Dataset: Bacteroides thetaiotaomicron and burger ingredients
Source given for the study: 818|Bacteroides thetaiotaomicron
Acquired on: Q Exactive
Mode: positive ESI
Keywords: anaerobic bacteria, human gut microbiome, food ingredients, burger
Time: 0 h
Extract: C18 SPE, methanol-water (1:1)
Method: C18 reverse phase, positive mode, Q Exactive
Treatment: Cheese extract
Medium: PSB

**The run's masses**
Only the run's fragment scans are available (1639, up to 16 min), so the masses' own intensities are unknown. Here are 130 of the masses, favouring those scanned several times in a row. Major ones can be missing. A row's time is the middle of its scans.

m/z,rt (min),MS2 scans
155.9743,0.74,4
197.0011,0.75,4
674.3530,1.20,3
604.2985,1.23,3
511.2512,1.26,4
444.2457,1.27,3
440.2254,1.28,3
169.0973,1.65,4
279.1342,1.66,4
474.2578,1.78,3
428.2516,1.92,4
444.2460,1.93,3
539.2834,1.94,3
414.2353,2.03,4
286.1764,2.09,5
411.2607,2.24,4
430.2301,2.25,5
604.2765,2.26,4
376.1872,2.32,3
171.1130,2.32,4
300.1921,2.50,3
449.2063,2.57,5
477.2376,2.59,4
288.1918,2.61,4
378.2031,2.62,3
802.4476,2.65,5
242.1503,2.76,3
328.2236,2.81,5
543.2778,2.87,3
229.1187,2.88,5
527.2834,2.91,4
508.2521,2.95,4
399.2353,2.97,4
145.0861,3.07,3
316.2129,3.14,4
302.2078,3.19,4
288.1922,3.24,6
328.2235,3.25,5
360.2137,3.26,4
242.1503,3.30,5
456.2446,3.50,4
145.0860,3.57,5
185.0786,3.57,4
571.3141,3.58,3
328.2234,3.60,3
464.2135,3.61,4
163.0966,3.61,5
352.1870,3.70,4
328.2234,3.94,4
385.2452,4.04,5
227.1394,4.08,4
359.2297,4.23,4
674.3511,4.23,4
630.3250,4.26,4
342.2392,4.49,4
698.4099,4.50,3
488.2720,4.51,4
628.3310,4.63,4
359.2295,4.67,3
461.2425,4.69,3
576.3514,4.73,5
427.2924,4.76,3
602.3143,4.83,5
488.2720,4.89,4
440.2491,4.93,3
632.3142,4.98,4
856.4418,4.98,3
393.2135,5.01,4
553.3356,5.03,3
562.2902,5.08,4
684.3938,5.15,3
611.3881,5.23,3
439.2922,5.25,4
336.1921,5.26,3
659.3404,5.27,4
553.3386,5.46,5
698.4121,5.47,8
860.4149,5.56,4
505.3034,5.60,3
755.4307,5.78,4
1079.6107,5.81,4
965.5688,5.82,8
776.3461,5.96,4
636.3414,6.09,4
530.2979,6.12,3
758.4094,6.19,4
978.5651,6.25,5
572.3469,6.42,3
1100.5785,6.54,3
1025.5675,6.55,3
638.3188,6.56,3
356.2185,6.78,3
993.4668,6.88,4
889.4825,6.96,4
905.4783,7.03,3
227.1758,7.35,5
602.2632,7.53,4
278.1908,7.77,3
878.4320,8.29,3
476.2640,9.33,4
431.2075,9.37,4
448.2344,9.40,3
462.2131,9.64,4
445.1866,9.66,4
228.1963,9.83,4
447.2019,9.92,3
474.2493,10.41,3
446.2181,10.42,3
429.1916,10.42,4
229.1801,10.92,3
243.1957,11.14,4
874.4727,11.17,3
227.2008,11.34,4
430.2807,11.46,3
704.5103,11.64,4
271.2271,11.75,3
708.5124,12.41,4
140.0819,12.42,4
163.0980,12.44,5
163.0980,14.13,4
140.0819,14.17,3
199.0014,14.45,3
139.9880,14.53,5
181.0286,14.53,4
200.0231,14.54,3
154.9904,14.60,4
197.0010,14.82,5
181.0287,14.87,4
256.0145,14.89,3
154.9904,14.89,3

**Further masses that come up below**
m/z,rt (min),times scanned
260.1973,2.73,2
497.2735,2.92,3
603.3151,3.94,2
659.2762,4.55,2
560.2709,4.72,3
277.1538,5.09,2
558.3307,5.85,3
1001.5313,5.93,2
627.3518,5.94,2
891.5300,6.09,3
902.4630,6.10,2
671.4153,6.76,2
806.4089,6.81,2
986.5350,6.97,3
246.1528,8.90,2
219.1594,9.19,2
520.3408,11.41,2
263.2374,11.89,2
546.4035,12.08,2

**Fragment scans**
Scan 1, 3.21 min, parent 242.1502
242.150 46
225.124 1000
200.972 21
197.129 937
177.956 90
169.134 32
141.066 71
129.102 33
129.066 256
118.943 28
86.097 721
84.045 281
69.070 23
[M+H]+ of C11H19N3O3; a weak lead is CC(C)CC1NC(=O)C(CCC(N)=O)NC1=O or something close to it. (p = 0.64). Class: Carboxylic acids and derivatives.
Assigned peaks: m/z 84.045 C4H6NO+ | m/z 86.097 C5H12N+ | m/z 129.066 C5H9N2O2+ | m/z 141.066 C6H9N2O2+ | m/z 197.129 C10H17N2O2+ | m/z 225.124 C11H17N2O3+ | m/z 242.150 C11H20N3O3+ (precursor)

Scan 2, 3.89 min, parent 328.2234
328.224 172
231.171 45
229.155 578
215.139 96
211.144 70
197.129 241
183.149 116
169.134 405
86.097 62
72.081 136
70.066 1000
[M+H]+ of C16H29N3O4; a weak lead is Diprotin B, CC(C)CC(NC(=O)C1CCCN1C(=O)C(N)C(C)C)C(=O)O or something close to it. (p = 0.52). Class: Carboxylic acids and derivatives.
Assigned peaks: m/z 70.066 C4H8N+ | m/z 72.081 C4H10N+ | m/z 86.097 C5H12N+ | m/z 169.134 C9H17N2O+ | m/z 183.149 C10H19N2O+ | m/z 197.129 C10H17N2O2+ | m/z 211.144 C11H19N2O2+ | m/z 215.139 C10H19N2O3+ | m/z 229.155 C11H21N2O3+ | m/z 231.171 C11H23N2O3+ | m/z 328.224 C16H30N3O4+ (precursor)
Ranked candidates for C16H29N3O4 [M+H]+: Diprotin B, CC(C)CC(NC(=O)C1CCCN1C(=O)C(N)C(C)C)C(=O)O, p=0.30 | CCC(C)C(NC(=O)C1CCCN1C(=O)C(N)C(C)C)C(=O)O, p=0.11 | other, p=0.59

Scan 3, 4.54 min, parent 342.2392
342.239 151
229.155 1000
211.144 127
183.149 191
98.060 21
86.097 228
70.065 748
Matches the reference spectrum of diprotin A. Formula C17H31N3O4, ion [M+H]+, structure C(=O)(NC(C(=O)O)C(C)CC)C1CCCN1C(=O)C(N)C(C)CC. Regioisomers cannot be ruled out by MS2. Belongs to Organic acids and derivatives / Carboxylic acids and derivatives.
Assigned peaks: m/z 70.065 C4H8N+ | m/z 86.097 C5H12N+ | m/z 98.060 C5H8NO+ | m/z 183.149 C10H19N2O+ | m/z 211.144 C11H19N2O2+ | m/z 229.155 C11H21N2O3+ | m/z 342.239 C17H32N3O4+ (precursor)

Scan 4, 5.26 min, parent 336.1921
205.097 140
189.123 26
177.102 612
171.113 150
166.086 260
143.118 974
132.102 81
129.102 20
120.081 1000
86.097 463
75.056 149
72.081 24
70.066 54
[M+H]+ of C17H25N3O4; a weak lead is Gly-Leu-Phe, CC(C)CC(NC(=O)CN)C(=O)NC(Cc1ccccc1)C(=O)O or something close to it. (p = 0.52).
Assigned peaks: m/z 70.066 C4H8N+ | m/z 75.056 C2H7N2O+ | m/z 86.097 C5H12N+ | m/z 120.081 C8H10N+ | m/z 132.102 C6H14NO2+ | m/z 143.118 C7H15N2O+ | m/z 166.086 C9H12NO2+ | m/z 171.113 C8H15N2O2+ | m/z 177.102 C10H13N2O+ | m/z 205.097 C11H13N2O2+
Ranked candidates for C17H25N3O4 [M+H]+: Gly-Leu-Phe, CC(C)CC(NC(=O)CN)C(=O)NC(Cc1ccccc1)C(=O)O, p=0.29 | Gly-Phe-Leu, CC(C)CC(NC(=O)C(Cc1ccccc1)NC(=O)CN)C(=O)O, p=0.05 | Gly-Phe-Ile, CCC(C)C(NC(=O)C(Cc1ccccc1)NC(=O)CN)C(=O)O, p=0.05 | Gly-Ile-Phe, CCC(C)C(NC(=O)CN)C(=O)NC(Cc1ccccc1)C(=O)O, p=0.05 | other, p=0.56

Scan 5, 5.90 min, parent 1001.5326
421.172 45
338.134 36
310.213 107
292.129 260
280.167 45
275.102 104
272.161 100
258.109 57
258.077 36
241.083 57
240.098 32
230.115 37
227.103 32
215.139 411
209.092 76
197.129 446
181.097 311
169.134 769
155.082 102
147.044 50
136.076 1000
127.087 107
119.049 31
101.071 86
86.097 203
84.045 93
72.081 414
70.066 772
[M+H]+ of C47H72N10O14; probably CC(C)CC(NC(=O)C(NC(=O)C1CCCN1C(=O)C(CCC(=O)O)NC(=O)C(CCC(N)=O)NC(=O)C(N)Cc1ccc(O)cc1)C(C)C)C(=O)NCC(=O)N1CCCC1C(=O)NC(C(=O)O)C(C)C or a near isomer. (p = 0.74). Class: Carboxylic acids and derivatives.
Assigned peaks: m/z 70.066 C4H8N+ | m/z 72.081 C4H10N+ | m/z 84.045 C4H6NO+ | m/z 86.097 C5H12N+ | m/z 101.071 C4H9N2O+ | m/z 127.087 C6H11N2O+ | m/z 136.076 C8H10NO+ | m/z 147.044 C9H7O2+ | m/z 155.082 C7H11N2O2+ | m/z 169.134 C9H17N2O+ | m/z 181.097 C9H13N2O2+ | m/z 197.129 C10H17N2O2+ | m/z 209.092 C10H13N2O3+ | m/z 215.139 C10H19N2O3+ | m/z 258.109 C10H16N3O5+ | m/z 272.161 C12H22N3O4+ | m/z 275.102 C14H15N2O4+ | m/z 280.167 C14H22N3O3+ | m/z 292.129 C14H18N3O4+ | m/z 310.213 C16H28N3O3+

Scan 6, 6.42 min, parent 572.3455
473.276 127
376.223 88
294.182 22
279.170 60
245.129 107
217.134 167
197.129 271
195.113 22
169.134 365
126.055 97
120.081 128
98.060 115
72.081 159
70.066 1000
[M+H]+ of C30H45N5O6; a weak lead is CC(C)CC(NC(=O)C(Cc1ccccc1)NC(=O)C1CCCN1C(=O)C1CCCN1C(=O)C(N)C(C)C)C(=O)O or something close to it. (p = 0.61). Class: Polypeptides.
Assigned peaks: m/z 70.066 C4H8N+ | m/z 72.081 C4H10N+ | m/z 98.060 C5H8NO+ | m/z 120.081 C8H10N+ | m/z 126.055 C6H8NO2+ | m/z 169.134 C9H17N2O+ | m/z 197.129 C10H17N2O2+ | m/z 217.134 C13H17N2O+ | m/z 245.129 C14H17N2O2+ | m/z 279.170 C15H23N2O3+ | m/z 376.223 C20H30N3O4+ | m/z 473.276 C25H37N4O5+

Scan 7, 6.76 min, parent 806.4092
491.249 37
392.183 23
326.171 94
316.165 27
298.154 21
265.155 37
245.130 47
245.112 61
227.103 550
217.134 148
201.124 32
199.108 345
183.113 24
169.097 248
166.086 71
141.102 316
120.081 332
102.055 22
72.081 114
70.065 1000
[M+H]+ of C41H55N7O10; a weak lead is CC(N)C(=O)N1CCCC1C(=O)NC(Cc1ccccc1)C(=O)N1CCCC1C(=O)NC(CCC(=O)O)C(=O)NC(C(=O)NC(Cc1ccccc1)C(=O)O)C(C)C or something close to it. (p = 0.69). Class: Carboxylic acids and derivatives.
Assigned peaks: m/z 70.065 C4H8N+ | m/z 72.081 C4H10N+ | m/z 120.081 C8H10N+ | m/z 141.102 C7H13N2O+ | m/z 166.086 C9H12NO2+ | m/z 169.097 C8H13N2O2+ | m/z 199.108 C9H15N2O3+ | m/z 217.134 C13H17N2O+ | m/z 227.103 C10H15N2O4+ | m/z 245.130 C14H17N2O2+ | m/z 326.171 C15H24N3O5+

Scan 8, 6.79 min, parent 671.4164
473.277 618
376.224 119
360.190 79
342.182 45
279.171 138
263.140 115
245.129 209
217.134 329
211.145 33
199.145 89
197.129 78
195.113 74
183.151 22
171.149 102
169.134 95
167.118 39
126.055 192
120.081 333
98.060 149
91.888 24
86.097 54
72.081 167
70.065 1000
[M+H]+ of C35H54N6O7; a weak lead is CC(C)CC(NC(=O)C(Cc1ccccc1)NC(=O)C1CCCN1C(=O)C1CCCN1C(=O)C(NC(=O)C(N)C(C)C)C(C)C)C(=O)O or something close to it. (p = 0.61). Class: Polypeptides.
Assigned peaks: m/z 70.065 C4H8N+ | m/z 72.081 C4H10N+ | m/z 86.097 C5H12N+ | m/z 98.060 C5H8NO+ | m/z 120.081 C8H10N+ | m/z 126.055 C6H8NO2+ | m/z 169.134 C9H17N2O+ | m/z 171.149 C9H19N2O+ | m/z 195.113 C10H15N2O2+ | m/z 197.129 C10H17N2O2+ | m/z 199.145 C10H19N2O2+ | m/z 217.134 C13H17N2O+ | m/z 245.129 C14H17N2O2+ | m/z 263.140 C14H19N2O3+ | m/z 279.171 C15H23N2O3+ | m/z 342.182 C19H24N3O3+ | m/z 376.224 C20H30N3O4+ | m/z 473.277 C25H37N4O5+

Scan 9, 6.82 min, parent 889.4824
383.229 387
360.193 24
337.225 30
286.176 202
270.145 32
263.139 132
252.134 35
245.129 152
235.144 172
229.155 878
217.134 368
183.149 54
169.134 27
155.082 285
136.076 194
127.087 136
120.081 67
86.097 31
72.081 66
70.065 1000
[M+H]+ of C46H64N8O10; a weak lead is CCC(C)C(NC(=O)C1CCCN1C(=O)CNC(=O)C1CCCN1C(=O)C(Cc1ccccc1)NC(=O)C1CCCN1C(=O)C(Cc1ccc(O)cc1)NC(=O)C(N)C(C)C)C(=O)O or something close to it. (p = 0.52). Class: Carboxylic acids and derivatives.
Assigned peaks: m/z 70.065 C4H8N+ | m/z 72.081 C4H10N+ | m/z 120.081 C8H10N+ | m/z 127.087 C6H11N2O+ | m/z 136.076 C8H10NO+ | m/z 155.082 C7H11N2O2+ | m/z 183.149 C10H19N2O+ | m/z 217.134 C13H17N2O+ | m/z 229.155 C11H21N2O3+ | m/z 235.144 C13H19N2O2+ | m/z 245.129 C14H17N2O2+ | m/z 263.139 C14H19N2O3+ | m/z 286.176 C13H24N3O4+
Ranked candidates for C46H64N8O10 [M+H]+: CCC(C)C(NC(=O)C1CCCN1C(=O)CNC(=O)C1CCCN1C(=O)C(Cc1ccccc1)NC(=O)C1CCCN1C(=O)C(Cc1ccc(O)cc1)NC(=O)C(N)C(C)C)C(=O)O, p=0.23 | CCC(C)C(NC(=O)C1CCCN1C(=O)CNC(=O)C1CCCN1C(=O)C(Cc1ccccc1)NC(=O)C1CCCN1C(=O)C(NC(=O)C(N)Cc1ccc(O)cc1)C(C)C)C(=O)O (in silico), p=0.03 | other, p=0.74

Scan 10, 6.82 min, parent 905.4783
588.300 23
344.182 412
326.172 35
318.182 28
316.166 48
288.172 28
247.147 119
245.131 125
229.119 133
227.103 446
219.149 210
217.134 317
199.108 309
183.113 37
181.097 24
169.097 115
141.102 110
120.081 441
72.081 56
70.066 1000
[M+H]+ of C46H64N8O11; probably CC(NC(=O)C(NC(=O)C(N)Cc1ccccc1)C(C)C)C(=O)N1CCCC1C(=O)NC(Cc1ccccc1)C(=O)N1CCCC1C(=O)NC(CCC(=O)O)C(=O)NC(C(=O)O)C(C)C or a near isomer. (p = 0.74). Class: Carboxylic acids and derivatives.
Assigned peaks: m/z 70.066 C4H8N+ | m/z 72.081 C4H10N+ | m/z 120.081 C8H10N+ | m/z 141.102 C7H13N2O+ | m/z 169.097 C8H13N2O2+ | m/z 199.108 C9H15N2O3+ | m/z 217.134 C13H17N2O+ | m/z 219.149 C13H19N2O+ | m/z 227.103 C10H15N2O4+ | m/z 229.119 C10H17N2O4+ | m/z 316.166 C17H22N3O3+ | m/z 344.182 C15H26N3O6+

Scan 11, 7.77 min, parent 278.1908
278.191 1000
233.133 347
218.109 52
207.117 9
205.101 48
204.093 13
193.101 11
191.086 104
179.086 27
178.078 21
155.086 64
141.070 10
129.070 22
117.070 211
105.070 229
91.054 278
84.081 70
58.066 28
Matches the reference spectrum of Amitriptyline. Formula C20H23N, ion [M+H]+, structure CN(C)CCC=C1c2ccccc2CCc2ccccc21. Class: Benzenoids > Dibenzocycloheptenes.
Assigned peaks: m/z 58.066 C3H8N+ dimethyliminium | m/z 84.081 C5H10N+ | m/z 91.054 C7H7+ benzyl/tropylium | m/z 105.070 C8H9+ | m/z 117.070 C9H9+ | m/z 129.070 C10H9+ | m/z 141.070 C11H9+ | m/z 155.086 C12H11+ | m/z 179.086 C14H11+ | m/z 191.086 C15H11+ | m/z 193.101 C15H13+ | m/z 205.101 C16H13+ from *C=C1c2ccccc2CCc2ccccc21 | m/z 207.117 C16H15+ from *C=C1c2ccccc2CCc2ccccc21 | m/z 218.109 C17H14+• | m/z 233.133 C18H17+ | m/z 278.191 C20H24N+ (precursor)

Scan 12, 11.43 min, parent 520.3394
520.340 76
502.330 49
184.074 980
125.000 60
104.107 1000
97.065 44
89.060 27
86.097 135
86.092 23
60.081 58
LPC 18:2, C26H50NO7P, [M+H]+; lysophosphatidylcholine by its class-specific fragments. Double-bond position and branching are not determined.
Assigned peaks: m/z 60.081 C3H10N+ | m/z 86.097 C5H12N+ | m/z 97.065 C6H9O+ | m/z 104.107 C5H14NO+ | m/z 125.000 C2H6O4P+ | m/z 184.074 C5H15NO4P+ | m/z 502.330 C26H49NO6P+ | m/z 520.340 C26H51NO7P+ (precursor)

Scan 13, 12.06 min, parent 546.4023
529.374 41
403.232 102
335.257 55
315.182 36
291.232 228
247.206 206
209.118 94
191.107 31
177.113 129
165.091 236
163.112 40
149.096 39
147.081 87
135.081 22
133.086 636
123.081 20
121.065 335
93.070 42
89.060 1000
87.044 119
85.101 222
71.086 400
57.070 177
[M+NH4]+ of C29H52O8; a weak lead is CCCCCCCCCc1ccc(OCCOCCOCCOCCOCCOCCOCCO)cc1 or something close to it. (p = 0.52). Class: Benzene and substituted derivatives.
Assigned peaks: m/z 57.070 C4H9+ | m/z 71.086 C5H11+ | m/z 85.101 C6H13+ | m/z 87.044 C4H7O2+ | m/z 93.070 C7H9+ | m/z 121.065 C8H9O+ | m/z 147.081 C10H11O+ | m/z 163.112 C11H15O+ | m/z 165.091 C10H13O2+ | m/z 209.118 C12H17O3+ | m/z 247.206 C17H27O+ | m/z 291.232 C19H31O2+ | m/z 403.232 C20H35O8+ | m/z 529.374 C29H53O8+
Ranked candidates for C29H52O8 [M+NH4]+: CCCCCCCCCc1ccc(OCCOCCOCCOCCOCCOCCOCCO)cc1, p=0.22 | CCCCCCC(C)(C)c1ccc(OCCOCCOCCOCCOCCOCCOCCO)cc1, p=0.18 | other, p=0.60

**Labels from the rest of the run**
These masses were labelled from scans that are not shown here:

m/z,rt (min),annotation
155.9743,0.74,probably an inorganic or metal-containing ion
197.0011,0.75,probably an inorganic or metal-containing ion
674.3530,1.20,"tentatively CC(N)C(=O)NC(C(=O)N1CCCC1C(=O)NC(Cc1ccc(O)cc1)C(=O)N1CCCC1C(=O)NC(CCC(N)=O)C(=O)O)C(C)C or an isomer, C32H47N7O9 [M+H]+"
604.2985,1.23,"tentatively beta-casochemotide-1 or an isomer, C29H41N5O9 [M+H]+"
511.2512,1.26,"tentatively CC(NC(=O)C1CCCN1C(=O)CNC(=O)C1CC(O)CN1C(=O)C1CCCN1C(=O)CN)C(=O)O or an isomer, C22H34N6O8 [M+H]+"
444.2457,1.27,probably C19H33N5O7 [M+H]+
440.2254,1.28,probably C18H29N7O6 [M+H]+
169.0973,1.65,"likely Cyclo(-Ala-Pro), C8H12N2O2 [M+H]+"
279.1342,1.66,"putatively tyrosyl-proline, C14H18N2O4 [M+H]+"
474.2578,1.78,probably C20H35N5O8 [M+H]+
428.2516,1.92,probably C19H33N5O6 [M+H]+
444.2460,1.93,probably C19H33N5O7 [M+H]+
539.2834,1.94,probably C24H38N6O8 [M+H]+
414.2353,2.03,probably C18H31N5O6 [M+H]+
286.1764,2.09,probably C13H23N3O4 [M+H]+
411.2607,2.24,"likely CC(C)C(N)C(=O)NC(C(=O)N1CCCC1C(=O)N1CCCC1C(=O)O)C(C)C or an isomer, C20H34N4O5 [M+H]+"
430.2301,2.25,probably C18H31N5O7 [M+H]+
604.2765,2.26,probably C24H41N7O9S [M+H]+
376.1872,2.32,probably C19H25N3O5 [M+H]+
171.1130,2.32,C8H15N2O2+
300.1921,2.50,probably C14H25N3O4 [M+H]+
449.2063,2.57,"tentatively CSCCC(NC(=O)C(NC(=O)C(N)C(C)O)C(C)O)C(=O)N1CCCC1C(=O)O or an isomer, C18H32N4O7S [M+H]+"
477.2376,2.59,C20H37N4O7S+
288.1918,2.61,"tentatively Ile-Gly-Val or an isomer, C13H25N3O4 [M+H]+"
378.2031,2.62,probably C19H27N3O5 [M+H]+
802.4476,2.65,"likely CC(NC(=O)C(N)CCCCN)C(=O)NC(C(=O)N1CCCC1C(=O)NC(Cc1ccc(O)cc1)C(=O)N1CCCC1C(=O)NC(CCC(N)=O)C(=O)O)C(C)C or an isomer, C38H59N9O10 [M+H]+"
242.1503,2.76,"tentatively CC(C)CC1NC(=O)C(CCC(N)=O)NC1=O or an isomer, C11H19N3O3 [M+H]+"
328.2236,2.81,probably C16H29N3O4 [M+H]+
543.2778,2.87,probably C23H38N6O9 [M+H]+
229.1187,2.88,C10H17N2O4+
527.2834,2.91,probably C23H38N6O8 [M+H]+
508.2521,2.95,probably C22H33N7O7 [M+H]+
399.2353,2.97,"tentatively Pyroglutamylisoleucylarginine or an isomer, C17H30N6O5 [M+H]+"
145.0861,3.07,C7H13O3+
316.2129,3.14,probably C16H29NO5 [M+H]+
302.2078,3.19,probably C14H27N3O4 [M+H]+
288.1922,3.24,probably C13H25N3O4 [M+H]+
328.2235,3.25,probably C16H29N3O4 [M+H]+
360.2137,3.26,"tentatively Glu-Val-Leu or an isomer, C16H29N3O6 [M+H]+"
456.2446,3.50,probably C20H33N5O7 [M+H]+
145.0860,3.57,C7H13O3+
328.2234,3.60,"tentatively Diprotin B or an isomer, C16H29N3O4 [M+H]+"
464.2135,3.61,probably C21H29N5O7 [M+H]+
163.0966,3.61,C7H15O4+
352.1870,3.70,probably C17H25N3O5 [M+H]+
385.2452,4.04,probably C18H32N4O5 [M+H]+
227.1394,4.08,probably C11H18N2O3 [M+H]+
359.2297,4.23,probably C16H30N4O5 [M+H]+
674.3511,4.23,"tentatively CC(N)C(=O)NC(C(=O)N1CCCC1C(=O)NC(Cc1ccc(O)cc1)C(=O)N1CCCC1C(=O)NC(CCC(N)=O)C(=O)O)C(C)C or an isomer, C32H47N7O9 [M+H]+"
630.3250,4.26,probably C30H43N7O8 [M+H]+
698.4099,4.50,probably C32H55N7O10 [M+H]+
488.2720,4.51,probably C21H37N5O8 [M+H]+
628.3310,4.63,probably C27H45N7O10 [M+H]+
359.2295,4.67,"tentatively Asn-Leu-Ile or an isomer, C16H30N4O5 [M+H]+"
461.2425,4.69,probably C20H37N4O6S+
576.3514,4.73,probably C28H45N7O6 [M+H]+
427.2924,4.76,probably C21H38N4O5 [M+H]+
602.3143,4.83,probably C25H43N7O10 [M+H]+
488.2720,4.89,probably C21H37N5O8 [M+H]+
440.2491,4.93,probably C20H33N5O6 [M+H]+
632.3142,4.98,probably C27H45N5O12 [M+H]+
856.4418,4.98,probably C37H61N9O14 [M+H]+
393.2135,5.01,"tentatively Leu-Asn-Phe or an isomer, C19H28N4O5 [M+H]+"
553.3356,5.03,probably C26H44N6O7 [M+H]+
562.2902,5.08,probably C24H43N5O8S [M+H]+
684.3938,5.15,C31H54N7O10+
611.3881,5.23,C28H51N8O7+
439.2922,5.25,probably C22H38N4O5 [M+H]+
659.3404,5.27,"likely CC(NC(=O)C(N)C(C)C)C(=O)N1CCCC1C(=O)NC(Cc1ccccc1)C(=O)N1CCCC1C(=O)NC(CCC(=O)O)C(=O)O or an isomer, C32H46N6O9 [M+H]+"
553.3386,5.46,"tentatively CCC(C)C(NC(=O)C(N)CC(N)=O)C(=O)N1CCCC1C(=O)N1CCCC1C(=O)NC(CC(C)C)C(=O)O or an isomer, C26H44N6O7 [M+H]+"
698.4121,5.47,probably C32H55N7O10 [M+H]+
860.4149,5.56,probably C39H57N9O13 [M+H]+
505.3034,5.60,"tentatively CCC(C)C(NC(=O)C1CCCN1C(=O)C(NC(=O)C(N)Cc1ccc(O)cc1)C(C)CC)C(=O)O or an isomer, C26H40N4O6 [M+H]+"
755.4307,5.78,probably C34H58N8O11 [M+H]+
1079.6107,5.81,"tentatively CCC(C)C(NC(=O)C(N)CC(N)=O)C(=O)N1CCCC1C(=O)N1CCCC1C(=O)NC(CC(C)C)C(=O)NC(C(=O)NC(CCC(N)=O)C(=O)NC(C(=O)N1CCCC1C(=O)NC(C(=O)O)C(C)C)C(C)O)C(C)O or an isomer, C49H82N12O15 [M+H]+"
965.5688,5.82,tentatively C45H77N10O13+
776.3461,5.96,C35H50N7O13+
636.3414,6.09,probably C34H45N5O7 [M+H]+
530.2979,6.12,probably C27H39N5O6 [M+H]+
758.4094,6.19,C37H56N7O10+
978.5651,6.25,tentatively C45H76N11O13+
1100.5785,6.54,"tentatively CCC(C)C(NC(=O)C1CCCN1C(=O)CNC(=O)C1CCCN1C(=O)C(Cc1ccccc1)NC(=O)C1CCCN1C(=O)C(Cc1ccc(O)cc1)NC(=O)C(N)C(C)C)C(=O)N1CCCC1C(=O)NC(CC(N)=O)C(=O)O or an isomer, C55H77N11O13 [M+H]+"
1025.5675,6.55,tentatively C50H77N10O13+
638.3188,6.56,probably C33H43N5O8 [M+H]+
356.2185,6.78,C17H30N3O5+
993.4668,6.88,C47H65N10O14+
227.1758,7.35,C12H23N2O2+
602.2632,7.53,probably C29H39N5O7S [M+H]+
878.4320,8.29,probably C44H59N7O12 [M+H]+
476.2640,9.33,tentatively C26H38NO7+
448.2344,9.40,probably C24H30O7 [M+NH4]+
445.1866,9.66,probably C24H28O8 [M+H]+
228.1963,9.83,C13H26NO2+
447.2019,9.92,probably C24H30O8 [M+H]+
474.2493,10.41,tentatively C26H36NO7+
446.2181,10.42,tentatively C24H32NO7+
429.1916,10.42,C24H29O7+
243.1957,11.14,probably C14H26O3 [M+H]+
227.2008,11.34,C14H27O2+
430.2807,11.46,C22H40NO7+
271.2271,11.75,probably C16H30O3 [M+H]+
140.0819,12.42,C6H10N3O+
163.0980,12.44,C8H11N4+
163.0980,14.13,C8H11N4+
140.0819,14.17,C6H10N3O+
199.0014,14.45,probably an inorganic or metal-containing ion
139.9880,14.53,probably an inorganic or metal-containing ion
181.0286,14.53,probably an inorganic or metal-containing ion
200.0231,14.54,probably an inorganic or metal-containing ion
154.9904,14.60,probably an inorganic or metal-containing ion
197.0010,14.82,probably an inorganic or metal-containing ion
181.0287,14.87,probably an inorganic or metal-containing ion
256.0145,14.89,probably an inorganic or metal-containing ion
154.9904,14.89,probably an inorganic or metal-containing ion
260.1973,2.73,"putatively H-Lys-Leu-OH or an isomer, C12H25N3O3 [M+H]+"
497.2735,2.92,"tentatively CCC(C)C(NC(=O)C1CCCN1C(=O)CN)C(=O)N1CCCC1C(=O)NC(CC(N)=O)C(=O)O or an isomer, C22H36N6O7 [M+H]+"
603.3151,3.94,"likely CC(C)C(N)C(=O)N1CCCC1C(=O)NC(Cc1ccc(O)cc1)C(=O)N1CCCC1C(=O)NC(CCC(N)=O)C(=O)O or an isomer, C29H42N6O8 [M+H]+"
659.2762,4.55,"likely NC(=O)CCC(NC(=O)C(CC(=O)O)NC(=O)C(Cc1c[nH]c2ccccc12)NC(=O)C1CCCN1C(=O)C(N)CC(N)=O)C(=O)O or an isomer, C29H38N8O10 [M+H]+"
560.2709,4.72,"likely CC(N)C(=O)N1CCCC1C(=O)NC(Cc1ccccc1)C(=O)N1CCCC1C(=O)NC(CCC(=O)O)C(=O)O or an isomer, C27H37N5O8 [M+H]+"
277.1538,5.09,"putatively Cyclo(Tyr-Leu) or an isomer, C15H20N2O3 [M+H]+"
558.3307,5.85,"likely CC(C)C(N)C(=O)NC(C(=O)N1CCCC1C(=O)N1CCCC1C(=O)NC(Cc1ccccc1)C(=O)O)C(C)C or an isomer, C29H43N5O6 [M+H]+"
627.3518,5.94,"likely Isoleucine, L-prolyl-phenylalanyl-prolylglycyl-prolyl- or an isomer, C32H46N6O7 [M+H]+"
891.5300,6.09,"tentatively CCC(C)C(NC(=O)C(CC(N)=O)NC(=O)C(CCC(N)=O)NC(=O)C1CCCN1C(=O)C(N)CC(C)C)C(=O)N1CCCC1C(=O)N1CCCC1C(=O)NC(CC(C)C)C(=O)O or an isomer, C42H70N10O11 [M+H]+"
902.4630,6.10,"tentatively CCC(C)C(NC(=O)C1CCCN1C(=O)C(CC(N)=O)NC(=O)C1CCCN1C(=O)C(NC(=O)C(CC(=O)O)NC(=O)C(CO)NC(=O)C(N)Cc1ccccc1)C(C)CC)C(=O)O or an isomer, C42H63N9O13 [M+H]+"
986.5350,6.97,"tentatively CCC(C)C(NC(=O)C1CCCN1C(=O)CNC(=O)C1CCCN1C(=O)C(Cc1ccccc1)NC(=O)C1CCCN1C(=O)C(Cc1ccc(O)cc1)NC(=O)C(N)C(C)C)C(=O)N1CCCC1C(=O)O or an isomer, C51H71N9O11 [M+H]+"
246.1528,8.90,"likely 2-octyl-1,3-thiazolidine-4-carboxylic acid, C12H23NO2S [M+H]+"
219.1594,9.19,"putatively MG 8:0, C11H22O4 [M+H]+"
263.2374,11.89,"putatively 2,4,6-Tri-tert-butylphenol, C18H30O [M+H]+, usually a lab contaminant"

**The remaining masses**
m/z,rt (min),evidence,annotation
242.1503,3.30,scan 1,"tentatively CC(C)CC1NC(=O)C(CCC(N)=O)NC1=O or an isomer, C11H19N3O3 [M+H]+"
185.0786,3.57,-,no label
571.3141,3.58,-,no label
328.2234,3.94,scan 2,"tentatively Diprotin B or an isomer, C16H29N3O4 [M+H]+"
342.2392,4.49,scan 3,"putatively diprotin A or an isomer, C17H31N3O4 [M+H]+"
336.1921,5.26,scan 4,"tentatively Gly-Leu-Phe or an isomer, C17H25N3O4 [M+H]+"
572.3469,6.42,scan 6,"tentatively CC(C)CC(NC(=O)C(Cc1ccccc1)NC(=O)C1CCCN1C(=O)C1CCCN1C(=O)C(N)C(C)C)C(=O)O or an isomer, C30H45N5O6 [M+H]+"
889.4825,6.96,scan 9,"tentatively CCC(C)C(NC(=O)C1CCCN1C(=O)CNC(=O)C1CCCN1C(=O)C(Cc1ccccc1)NC(=O)C1CCCN1C(=O)C(Cc1ccc(O)cc1)NC(=O)C(N)C(C)C)C(=O)O or an isomer, C46H64N8O10 [M+H]+"
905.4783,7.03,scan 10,"likely CC(NC(=O)C(NC(=O)C(N)Cc1ccccc1)C(C)C)C(=O)N1CCCC1C(=O)NC(Cc1ccccc1)C(=O)N1CCCC1C(=O)NC(CCC(=O)O)C(=O)NC(C(=O)O)C(C)C or an isomer, C46H64N8O11 [M+H]+"
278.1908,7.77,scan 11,"putatively Amitriptyline, C20H23N [M+H]+"
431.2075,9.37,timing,probably [M+H]+ of the molecule that gives 448.2344 (C24H30O7)
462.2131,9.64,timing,probably [M+NH4]+ of the molecule that gives 445.1866 (C24H28O8)
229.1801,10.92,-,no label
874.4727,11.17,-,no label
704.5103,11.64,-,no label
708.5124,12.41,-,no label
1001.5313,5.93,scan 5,"likely CC(C)CC(NC(=O)C(NC(=O)C1CCCN1C(=O)C(CCC(=O)O)NC(=O)C(CCC(N)=O)NC(=O)C(N)Cc1ccc(O)cc1)C(C)C)C(=O)NCC(=O)N1CCCC1C(=O)NC(C(=O)O)C(C)C or an isomer, C47H72N10O14 [M+H]+"
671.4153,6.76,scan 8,"tentatively CC(C)CC(NC(=O)C(Cc1ccccc1)NC(=O)C1CCCN1C(=O)C1CCCN1C(=O)C(NC(=O)C(N)C(C)C)C(C)C)C(=O)O or an isomer, C35H54N6O7 [M+H]+"
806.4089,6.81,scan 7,"tentatively CC(N)C(=O)N1CCCC1C(=O)NC(Cc1ccccc1)C(=O)N1CCCC1C(=O)NC(CCC(=O)O)C(=O)NC(C(=O)NC(Cc1ccccc1)C(=O)O)C(C)C or an isomer, C41H55N7O10 [M+H]+"
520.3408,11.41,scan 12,"LPC 18:2, C26H50NO7P [M+H]+"
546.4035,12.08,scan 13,"tentatively CCCCCCCCCc1ccc(OCCOCCOCCOCCOCCOCCOCCO)cc1 or an isomer, C29H52O8 [M+NH4]+, usually a lab contaminant"

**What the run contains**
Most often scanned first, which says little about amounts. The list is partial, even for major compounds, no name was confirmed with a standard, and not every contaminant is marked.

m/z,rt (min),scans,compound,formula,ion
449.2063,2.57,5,tentatively CSCCC(NC(=O)C(NC(=O)C(N)C(C)O)C(C)O)C(=O)N1CCCC1C(=O)O or an isomer,C18H32N4O7S,[M+H]+
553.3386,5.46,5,tentatively CCC(C)C(NC(=O)C(N)CC(N)=O)C(=O)N1CCCC1C(=O)N1CCCC1C(=O)NC(CC(C)C)C(=O)O or an isomer,C26H44N6O7,[M+H]+
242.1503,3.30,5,tentatively CC(C)CC1NC(=O)C(CCC(N)=O)NC1=O or an isomer,C11H19N3O3,[M+H]+
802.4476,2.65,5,likely CC(NC(=O)C(N)CCCCN)C(=O)NC(C(=O)N1CCCC1C(=O)NC(Cc1ccc(O)cc1)C(=O)N1CCCC1C(=O)NC(CCC(N)=O)C(=O)O)C(C)C or an isomer,C38H59N9O10,[M+H]+
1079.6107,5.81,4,tentatively CCC(C)C(NC(=O)C(N)CC(N)=O)C(=O)N1CCCC1C(=O)N1CCCC1C(=O)NC(CC(C)C)C(=O)NC(C(=O)NC(CCC(N)=O)C(=O)NC(C(=O)N1CCCC1C(=O)NC(C(=O)O)C(C)C)C(C)O)C(C)O or an isomer,C49H82N12O15,[M+H]+
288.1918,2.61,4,tentatively Ile-Gly-Val or an isomer,C13H25N3O4,[M+H]+
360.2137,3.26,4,tentatively Glu-Val-Leu or an isomer,C16H29N3O6,[M+H]+
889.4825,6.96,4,tentatively CCC(C)C(NC(=O)C1CCCN1C(=O)CNC(=O)C1CCCN1C(=O)C(Cc1ccccc1)NC(=O)C1CCCN1C(=O)C(Cc1ccc(O)cc1)NC(=O)C(N)C(C)C)C(=O)O or an isomer,C46H64N8O10,[M+H]+
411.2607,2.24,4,likely CC(C)C(N)C(=O)NC(C(=O)N1CCCC1C(=O)N1CCCC1C(=O)O)C(C)C or an isomer,C20H34N4O5,[M+H]+
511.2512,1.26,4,tentatively CC(NC(=O)C1CCCN1C(=O)CNC(=O)C1CC(O)CN1C(=O)C1CCCN1C(=O)CN)C(=O)O or an isomer,C22H34N6O8,[M+H]+
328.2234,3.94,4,tentatively Diprotin B or an isomer,C16H29N3O4,[M+H]+
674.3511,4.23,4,tentatively CC(N)C(=O)NC(C(=O)N1CCCC1C(=O)NC(Cc1ccc(O)cc1)C(=O)N1CCCC1C(=O)NC(CCC(N)=O)C(=O)O)C(C)C or an isomer,C32H47N7O9,[M+H]+
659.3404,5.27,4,likely CC(NC(=O)C(N)C(C)C)C(=O)N1CCCC1C(=O)NC(Cc1ccccc1)C(=O)N1CCCC1C(=O)NC(CCC(=O)O)C(=O)O or an isomer,C32H46N6O9,[M+H]+
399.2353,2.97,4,tentatively Pyroglutamylisoleucylarginine or an isomer,C17H30N6O5,[M+H]+
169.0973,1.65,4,likely Cyclo(-Ala-Pro),C8H12N2O2,[M+H]+
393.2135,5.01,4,tentatively Leu-Asn-Phe or an isomer,C19H28N4O5,[M+H]+
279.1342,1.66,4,putatively tyrosyl-proline,C14H18N2O4,[M+H]+
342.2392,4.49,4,putatively diprotin A or an isomer,C17H31N3O4,[M+H]+
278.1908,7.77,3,putatively Amitriptyline,C20H23N,[M+H]+
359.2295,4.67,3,tentatively Asn-Leu-Ile or an isomer,C16H30N4O5,[M+H]+
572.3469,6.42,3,tentatively CC(C)CC(NC(=O)C(Cc1ccccc1)NC(=O)C1CCCN1C(=O)C1CCCN1C(=O)C(N)C(C)C)C(=O)O or an isomer,C30H45N5O6,[M+H]+
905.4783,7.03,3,likely CC(NC(=O)C(NC(=O)C(N)Cc1ccccc1)C(C)C)C(=O)N1CCCC1C(=O)NC(Cc1ccccc1)C(=O)N1CCCC1C(=O)NC(CCC(=O)O)C(=O)NC(C(=O)O)C(C)C or an isomer,C46H64N8O11,[M+H]+
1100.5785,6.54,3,tentatively CCC(C)C(NC(=O)C1CCCN1C(=O)CNC(=O)C1CCCN1C(=O)C(Cc1ccccc1)NC(=O)C1CCCN1C(=O)C(Cc1ccc(O)cc1)NC(=O)C(N)C(C)C)C(=O)N1CCCC1C(=O)NC(CC(N)=O)C(=O)O or an isomer,C55H77N11O13,[M+H]+
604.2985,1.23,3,tentatively beta-casochemotide-1 or an isomer,C29H41N5O9,[M+H]+
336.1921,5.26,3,tentatively Gly-Leu-Phe or an isomer,C17H25N3O4,[M+H]+
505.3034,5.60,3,tentatively CCC(C)C(NC(=O)C1CCCN1C(=O)C(NC(=O)C(N)Cc1ccc(O)cc1)C(C)CC)C(=O)O or an isomer,C26H40N4O6,[M+H]+
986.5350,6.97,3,tentatively CCC(C)C(NC(=O)C1CCCN1C(=O)CNC(=O)C1CCCN1C(=O)C(Cc1ccccc1)NC(=O)C1CCCN1C(=O)C(Cc1ccc(O)cc1)NC(=O)C(N)C(C)C)C(=O)N1CCCC1C(=O)O or an isomer,C51H71N9O11,[M+H]+
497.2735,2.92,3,tentatively CCC(C)C(NC(=O)C1CCCN1C(=O)CN)C(=O)N1CCCC1C(=O)NC(CC(N)=O)C(=O)O or an isomer,C22H36N6O7,[M+H]+
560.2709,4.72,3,likely CC(N)C(=O)N1CCCC1C(=O)NC(Cc1ccccc1)C(=O)N1CCCC1C(=O)NC(CCC(=O)O)C(=O)O or an isomer,C27H37N5O8,[M+H]+
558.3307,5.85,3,likely CC(C)C(N)C(=O)NC(C(=O)N1CCCC1C(=O)N1CCCC1C(=O)NC(Cc1ccccc1)C(=O)O)C(C)C or an isomer,C29H43N5O6,[M+H]+
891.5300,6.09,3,tentatively CCC(C)C(NC(=O)C(CC(N)=O)NC(=O)C(CCC(N)=O)NC(=O)C1CCCN1C(=O)C(N)CC(C)C)C(=O)N1CCCC1C(=O)N1CCCC1C(=O)NC(CC(C)C)C(=O)O or an isomer,C42H70N10O11,[M+H]+
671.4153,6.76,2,tentatively CC(C)CC(NC(=O)C(Cc1ccccc1)NC(=O)C1CCCN1C(=O)C1CCCN1C(=O)C(NC(=O)C(N)C(C)C)C(C)C)C(=O)O or an isomer,C35H54N6O7,[M+H]+
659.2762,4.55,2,likely NC(=O)CCC(NC(=O)C(CC(=O)O)NC(=O)C(Cc1c[nH]c2ccccc12)NC(=O)C1CCCN1C(=O)C(N)CC(N)=O)C(=O)O or an isomer,C29H38N8O10,[M+H]+
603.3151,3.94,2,likely CC(C)C(N)C(=O)N1CCCC1C(=O)NC(Cc1ccc(O)cc1)C(=O)N1CCCC1C(=O)NC(CCC(N)=O)C(=O)O or an isomer,C29H42N6O8,[M+H]+
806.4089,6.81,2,tentatively CC(N)C(=O)N1CCCC1C(=O)NC(Cc1ccccc1)C(=O)N1CCCC1C(=O)NC(CCC(=O)O)C(=O)NC(C(=O)NC(Cc1ccccc1)C(=O)O)C(C)C or an isomer,C41H55N7O10,[M+H]+
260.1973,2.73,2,putatively H-Lys-Leu-OH or an isomer,C12H25N3O3,[M+H]+
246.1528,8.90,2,"likely 2-octyl-1,3-thiazolidine-4-carboxylic acid",C12H23NO2S,[M+H]+
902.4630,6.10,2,tentatively CCC(C)C(NC(=O)C1CCCN1C(=O)C(CC(N)=O)NC(=O)C1CCCN1C(=O)C(NC(=O)C(CC(=O)O)NC(=O)C(CO)NC(=O)C(N)Cc1ccccc1)C(C)CC)C(=O)O or an isomer,C42H63N9O13,[M+H]+
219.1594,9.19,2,putatively MG 8:0,C11H22O4,[M+H]+
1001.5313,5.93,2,likely CC(C)CC(NC(=O)C(NC(=O)C1CCCN1C(=O)C(CCC(=O)O)NC(=O)C(CCC(N)=O)NC(=O)C(N)Cc1ccc(O)cc1)C(C)C)C(=O)NCC(=O)N1CCCC1C(=O)NC(C(=O)O)C(C)C or an isomer,C47H72N10O14,[M+H]+
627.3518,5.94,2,"likely Isoleucine, L-prolyl-phenylalanyl-prolylglycyl-prolyl- or an isomer",C32H46N6O7,[M+H]+
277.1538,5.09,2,putatively Cyclo(Tyr-Leu) or an isomer,C15H20N2O3,[M+H]+
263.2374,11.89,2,"putatively 2,4,6-Tri-tert-butylphenol, usually a lab contaminant",C18H30O,[M+H]+
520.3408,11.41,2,LPC 18:2,C26H50NO7P,[M+H]+
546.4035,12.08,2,"tentatively CCCCCCCCCc1ccc(OCCOCCOCCOCCOCCOCCOCCO)cc1 or an isomer, usually a lab contaminant",C29H52O8,[M+NH4]+